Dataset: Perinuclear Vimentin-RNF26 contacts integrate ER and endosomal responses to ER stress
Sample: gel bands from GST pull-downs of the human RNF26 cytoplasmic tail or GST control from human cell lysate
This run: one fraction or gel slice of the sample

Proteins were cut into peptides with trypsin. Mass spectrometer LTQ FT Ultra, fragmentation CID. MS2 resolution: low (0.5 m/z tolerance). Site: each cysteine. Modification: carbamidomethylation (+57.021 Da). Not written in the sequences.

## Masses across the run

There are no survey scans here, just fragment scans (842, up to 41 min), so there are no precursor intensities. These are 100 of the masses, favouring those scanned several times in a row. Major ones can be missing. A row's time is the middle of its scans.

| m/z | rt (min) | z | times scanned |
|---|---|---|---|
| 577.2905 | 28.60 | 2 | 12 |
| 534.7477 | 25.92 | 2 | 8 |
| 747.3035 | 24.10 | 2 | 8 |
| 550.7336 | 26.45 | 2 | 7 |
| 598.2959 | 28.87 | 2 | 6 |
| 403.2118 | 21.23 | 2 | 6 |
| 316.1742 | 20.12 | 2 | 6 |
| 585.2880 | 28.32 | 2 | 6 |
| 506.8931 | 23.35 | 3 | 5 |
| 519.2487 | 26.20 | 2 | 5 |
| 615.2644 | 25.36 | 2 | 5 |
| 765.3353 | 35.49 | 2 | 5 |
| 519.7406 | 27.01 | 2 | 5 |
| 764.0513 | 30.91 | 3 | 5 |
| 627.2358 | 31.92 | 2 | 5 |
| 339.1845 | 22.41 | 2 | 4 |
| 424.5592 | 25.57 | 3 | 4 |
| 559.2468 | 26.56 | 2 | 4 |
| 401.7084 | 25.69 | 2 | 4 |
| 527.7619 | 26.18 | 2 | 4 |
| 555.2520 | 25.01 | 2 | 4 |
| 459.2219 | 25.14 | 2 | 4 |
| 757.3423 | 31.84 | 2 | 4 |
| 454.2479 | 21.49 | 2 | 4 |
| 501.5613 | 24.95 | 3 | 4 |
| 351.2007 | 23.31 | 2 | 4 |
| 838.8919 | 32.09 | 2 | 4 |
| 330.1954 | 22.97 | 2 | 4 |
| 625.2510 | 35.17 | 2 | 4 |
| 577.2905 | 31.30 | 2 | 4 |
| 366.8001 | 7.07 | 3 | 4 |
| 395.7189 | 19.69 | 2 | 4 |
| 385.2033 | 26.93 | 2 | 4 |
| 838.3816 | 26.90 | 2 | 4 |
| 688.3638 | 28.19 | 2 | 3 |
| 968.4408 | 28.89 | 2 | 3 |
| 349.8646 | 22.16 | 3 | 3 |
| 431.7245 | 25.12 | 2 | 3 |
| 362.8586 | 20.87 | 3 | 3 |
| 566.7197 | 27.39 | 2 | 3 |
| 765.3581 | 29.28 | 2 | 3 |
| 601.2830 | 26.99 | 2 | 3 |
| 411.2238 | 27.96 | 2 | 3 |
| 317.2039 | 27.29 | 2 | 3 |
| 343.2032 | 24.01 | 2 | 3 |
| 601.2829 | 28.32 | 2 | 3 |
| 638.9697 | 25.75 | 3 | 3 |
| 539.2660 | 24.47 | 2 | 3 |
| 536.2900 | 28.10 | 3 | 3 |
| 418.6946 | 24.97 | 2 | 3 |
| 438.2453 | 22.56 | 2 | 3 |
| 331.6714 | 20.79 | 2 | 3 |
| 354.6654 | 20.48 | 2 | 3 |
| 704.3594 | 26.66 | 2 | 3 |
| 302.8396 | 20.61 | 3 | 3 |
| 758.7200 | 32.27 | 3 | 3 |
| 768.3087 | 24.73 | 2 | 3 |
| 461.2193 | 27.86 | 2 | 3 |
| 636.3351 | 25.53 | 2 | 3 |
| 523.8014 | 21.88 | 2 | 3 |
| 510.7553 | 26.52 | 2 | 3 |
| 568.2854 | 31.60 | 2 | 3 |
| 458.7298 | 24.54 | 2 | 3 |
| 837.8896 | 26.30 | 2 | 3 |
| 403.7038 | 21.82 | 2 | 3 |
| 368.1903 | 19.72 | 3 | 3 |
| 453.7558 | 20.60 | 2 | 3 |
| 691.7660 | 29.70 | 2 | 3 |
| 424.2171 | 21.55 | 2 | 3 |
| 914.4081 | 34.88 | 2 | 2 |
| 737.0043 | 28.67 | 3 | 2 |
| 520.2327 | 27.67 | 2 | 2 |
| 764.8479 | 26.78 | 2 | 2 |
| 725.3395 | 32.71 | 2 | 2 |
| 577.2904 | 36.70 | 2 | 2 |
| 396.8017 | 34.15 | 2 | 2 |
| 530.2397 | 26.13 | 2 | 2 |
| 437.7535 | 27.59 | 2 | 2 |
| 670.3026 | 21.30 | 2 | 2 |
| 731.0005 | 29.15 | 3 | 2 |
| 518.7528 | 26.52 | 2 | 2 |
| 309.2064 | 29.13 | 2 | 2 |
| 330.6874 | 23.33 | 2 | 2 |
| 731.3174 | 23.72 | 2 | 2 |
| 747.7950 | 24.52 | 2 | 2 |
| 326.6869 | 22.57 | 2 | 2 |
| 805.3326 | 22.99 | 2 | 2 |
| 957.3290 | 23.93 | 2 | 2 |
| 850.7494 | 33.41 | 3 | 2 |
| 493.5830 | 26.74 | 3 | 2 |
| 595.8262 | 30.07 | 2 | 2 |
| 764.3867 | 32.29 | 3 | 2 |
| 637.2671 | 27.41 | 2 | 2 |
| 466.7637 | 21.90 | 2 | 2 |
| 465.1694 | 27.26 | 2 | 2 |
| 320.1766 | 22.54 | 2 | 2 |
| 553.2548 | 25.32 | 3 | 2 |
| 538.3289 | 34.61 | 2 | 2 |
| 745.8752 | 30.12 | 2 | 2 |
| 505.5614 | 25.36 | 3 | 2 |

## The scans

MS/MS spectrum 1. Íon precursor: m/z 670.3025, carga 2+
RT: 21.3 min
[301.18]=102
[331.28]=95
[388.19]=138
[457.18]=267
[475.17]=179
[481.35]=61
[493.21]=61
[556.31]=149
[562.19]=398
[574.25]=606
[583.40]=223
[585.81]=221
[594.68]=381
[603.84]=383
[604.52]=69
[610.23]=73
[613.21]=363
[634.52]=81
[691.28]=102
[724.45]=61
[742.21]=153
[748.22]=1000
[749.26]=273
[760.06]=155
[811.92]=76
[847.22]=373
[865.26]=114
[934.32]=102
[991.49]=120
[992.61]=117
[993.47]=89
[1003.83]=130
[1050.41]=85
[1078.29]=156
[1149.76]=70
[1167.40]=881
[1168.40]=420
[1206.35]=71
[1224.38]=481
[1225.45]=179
Peptide matches:
  SSSSGSVGESSSKGP (confidence 99%)
Ions assigned: y3 at 301.18, y4 at 388.19, y5-H2O at 457.18, y5 at 475.17, b6 at 493.21, y6 at 562.19, y13-H2O(2+) or b7-H2O at 574.25, y13(2+) at 583.40, b14(2+) at 613.21, y7 at 691.28, y8 at 748.22, y8 M+1 at 749.26, y9 at 847.22, b10 at 865.26, y10 at 934.32, y11 at 991.49, y12 at 1078.29, b13 at 1167.40, b13 M+1 at 1168.40, b14-H2O at 1206.35, b14 at 1224.38, b14 M+1 at 1225.45

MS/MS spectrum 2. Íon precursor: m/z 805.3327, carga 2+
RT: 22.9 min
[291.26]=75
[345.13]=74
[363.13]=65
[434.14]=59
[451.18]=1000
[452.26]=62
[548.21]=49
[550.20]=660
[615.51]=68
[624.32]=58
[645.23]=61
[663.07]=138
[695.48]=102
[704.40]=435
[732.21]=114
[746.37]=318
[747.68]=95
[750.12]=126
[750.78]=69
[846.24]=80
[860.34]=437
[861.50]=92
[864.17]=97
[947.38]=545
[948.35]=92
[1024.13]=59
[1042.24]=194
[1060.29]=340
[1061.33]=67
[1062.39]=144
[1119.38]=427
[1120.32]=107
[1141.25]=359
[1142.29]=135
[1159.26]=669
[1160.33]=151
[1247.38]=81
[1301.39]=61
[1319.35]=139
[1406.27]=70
Peptide matches:
  DSCQGDSGGPVVCSGK (confidence 99%)
Ions assigned: y3 at 291.26, b3-H2O at 345.13, b3 at 363.13, y4-NH3 at 434.14, y4 at 451.18, y4 M+1 at 452.26, b5 at 548.21, y5 at 550.20, y13(2+) at 624.32, b6-H2O at 645.23, b6 at 663.07, y14-H2O(2+) at 695.48, y14(2+) at 704.40, b7-H2O at 732.21, y7 at 746.37, y15(2+) at 747.68, b7 at 750.12, b9-H2O at 846.24, y9 at 860.34, y9 M+1 at 861.50, b9 at 864.17, y10 at 947.38, y10 M+1 at 948.35, b11-H2O at 1042.24, b11 at 1060.29, b11 M+1 at 1061.33, y11 at 1062.39, y12 at 1119.38, y12 M+1 at 1120.32, b12 at 1159.26, b12 M+1 at 1160.33, y13 at 1247.38, b13-H2O at 1301.39, b13 at 1319.35

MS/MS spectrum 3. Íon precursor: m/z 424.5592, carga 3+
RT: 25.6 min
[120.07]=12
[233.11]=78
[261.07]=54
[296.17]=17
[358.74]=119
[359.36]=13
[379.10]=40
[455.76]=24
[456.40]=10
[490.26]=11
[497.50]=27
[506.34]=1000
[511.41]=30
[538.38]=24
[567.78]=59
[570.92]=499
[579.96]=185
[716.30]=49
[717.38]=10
Peptide matches:
  LFTGHPETLEK (confidence 99%)
Ions assigned: immonium F at 120.07, a2 at 233.11, b2 at 261.07, y6(2+) at 358.74, y8(2+) at 455.76, y4 at 490.26, y9(2+) at 506.34, y10-H2O(2+) at 570.92, y10(2+) at 579.96, y6 at 716.30, y6 M+1 at 717.38

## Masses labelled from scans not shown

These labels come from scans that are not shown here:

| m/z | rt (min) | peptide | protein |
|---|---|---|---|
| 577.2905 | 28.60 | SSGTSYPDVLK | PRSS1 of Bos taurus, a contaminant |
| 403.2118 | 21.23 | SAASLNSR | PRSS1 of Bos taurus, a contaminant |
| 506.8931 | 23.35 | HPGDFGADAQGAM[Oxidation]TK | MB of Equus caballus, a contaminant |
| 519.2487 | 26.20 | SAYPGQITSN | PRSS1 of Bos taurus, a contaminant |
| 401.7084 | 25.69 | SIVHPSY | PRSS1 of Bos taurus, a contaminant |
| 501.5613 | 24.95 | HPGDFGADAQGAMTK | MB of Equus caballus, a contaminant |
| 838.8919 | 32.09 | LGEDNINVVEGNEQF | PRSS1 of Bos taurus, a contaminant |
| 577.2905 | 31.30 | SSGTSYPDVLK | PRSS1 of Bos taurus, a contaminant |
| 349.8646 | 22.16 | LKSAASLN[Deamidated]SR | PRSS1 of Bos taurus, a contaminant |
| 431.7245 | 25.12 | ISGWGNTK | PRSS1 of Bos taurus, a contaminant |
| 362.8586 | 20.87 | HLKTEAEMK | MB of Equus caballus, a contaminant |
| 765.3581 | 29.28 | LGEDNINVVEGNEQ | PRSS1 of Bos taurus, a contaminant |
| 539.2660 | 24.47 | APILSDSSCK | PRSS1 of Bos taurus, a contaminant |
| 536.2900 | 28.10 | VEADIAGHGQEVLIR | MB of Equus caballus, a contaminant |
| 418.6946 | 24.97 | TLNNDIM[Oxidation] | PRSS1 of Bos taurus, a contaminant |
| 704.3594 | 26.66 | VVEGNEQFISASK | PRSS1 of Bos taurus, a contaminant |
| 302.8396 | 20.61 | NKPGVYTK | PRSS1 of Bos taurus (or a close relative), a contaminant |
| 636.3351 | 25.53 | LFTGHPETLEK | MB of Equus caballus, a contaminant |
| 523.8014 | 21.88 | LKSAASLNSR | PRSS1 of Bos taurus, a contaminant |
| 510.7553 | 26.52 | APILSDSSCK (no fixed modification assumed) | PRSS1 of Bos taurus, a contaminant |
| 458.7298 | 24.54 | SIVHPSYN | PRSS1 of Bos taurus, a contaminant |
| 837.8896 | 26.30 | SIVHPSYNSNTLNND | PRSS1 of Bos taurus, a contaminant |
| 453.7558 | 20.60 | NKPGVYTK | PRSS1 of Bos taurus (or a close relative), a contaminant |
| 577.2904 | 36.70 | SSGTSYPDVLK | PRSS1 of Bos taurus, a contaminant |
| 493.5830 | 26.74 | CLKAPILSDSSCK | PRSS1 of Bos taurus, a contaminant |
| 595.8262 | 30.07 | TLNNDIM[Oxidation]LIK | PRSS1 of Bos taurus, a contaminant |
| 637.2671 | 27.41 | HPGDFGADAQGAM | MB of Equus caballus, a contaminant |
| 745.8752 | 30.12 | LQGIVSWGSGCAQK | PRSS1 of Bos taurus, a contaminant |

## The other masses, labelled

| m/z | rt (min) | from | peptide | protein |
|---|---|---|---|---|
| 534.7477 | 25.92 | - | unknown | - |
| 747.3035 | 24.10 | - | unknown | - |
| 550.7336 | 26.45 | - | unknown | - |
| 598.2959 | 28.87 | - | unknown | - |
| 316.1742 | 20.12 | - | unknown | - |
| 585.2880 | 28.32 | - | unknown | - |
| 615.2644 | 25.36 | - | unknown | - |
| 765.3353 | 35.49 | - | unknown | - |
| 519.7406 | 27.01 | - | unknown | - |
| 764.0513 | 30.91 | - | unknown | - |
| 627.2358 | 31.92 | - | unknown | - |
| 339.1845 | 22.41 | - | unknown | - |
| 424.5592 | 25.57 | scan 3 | LFTGHPETLEK | MB of Equus caballus, a contaminant |
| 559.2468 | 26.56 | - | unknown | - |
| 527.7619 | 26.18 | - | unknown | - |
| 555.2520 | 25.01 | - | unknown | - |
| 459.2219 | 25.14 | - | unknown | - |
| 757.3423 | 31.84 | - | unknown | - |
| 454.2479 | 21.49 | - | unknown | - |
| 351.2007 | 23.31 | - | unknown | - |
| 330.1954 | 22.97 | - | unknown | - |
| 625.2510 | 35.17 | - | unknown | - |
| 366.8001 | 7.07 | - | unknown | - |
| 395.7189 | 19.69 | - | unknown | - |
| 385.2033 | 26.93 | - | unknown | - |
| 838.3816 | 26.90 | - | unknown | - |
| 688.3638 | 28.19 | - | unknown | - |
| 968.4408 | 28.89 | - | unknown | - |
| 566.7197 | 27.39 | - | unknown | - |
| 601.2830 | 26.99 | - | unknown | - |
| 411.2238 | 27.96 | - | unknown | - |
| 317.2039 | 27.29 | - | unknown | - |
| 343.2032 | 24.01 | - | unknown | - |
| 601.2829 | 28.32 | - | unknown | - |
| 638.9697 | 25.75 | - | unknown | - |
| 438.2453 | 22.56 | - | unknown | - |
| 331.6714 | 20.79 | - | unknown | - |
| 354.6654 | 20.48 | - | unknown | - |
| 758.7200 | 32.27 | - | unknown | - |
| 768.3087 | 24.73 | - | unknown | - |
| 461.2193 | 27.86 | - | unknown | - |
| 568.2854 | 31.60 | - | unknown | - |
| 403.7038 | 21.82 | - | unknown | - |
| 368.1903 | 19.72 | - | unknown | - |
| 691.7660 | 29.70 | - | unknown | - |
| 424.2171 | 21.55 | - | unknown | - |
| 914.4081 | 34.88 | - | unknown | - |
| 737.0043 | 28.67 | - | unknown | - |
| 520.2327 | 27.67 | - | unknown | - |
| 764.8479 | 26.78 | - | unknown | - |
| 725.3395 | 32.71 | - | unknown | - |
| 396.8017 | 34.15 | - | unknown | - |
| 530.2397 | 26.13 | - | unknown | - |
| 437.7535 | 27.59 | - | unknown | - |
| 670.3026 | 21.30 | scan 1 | SSSSGSVGESSSKGP | KRT10 (or a close relative), a contaminant |
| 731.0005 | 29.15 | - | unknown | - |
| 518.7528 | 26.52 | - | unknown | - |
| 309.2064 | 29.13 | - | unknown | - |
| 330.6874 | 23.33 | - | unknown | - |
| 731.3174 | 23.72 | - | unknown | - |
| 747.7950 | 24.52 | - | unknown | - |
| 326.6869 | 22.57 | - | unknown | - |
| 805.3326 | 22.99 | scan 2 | DSCQGDSGGPVVCSGK | PRSS1 of Bos taurus, a contaminant |
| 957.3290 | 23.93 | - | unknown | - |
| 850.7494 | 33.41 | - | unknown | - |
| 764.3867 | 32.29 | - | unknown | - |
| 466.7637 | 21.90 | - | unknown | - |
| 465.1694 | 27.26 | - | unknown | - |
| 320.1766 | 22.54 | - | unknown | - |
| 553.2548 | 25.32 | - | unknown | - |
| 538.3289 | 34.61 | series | likely an ethoxylated polymer, one of a series with steps of C2H4O | - |
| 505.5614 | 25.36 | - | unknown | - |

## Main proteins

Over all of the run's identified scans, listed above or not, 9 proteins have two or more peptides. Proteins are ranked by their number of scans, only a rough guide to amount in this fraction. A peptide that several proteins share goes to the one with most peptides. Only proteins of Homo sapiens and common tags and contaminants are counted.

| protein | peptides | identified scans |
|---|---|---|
| Serine protease 1 (PRSS1, P00760, Bos taurus), a common contaminant | 47 | 131 |
| Myoglobin (MB, P68082, Equus caballus), a common contaminant | 14 | 39 |
| Keratin, type II cytoskeletal 1 (KRT1, P04264), a common contaminant | 15 | 21 |
| Keratin, type I cytoskeletal 10 (KRT10, P13645), a common contaminant | 12 | 16 |
| Keratin, type I cytoskeletal 9 (KRT9, P35527), a common contaminant | 7 | 9 |
| Keratin, type II cytoskeletal 2 epidermal (KRT2, P35908), a common contaminant | 4 | 4 |
| E3 ubiquitin-protein ligase RNF26 (RNF26, Q9BY78) | 4 | 4 |
| Glutathione S-transferase class-mu 26 kDa isozyme (P08515, Schistosoma japonicum) | 4 | 4 |
| Dermcidin (DCD, P81605), a common contaminant | 3 | 3 |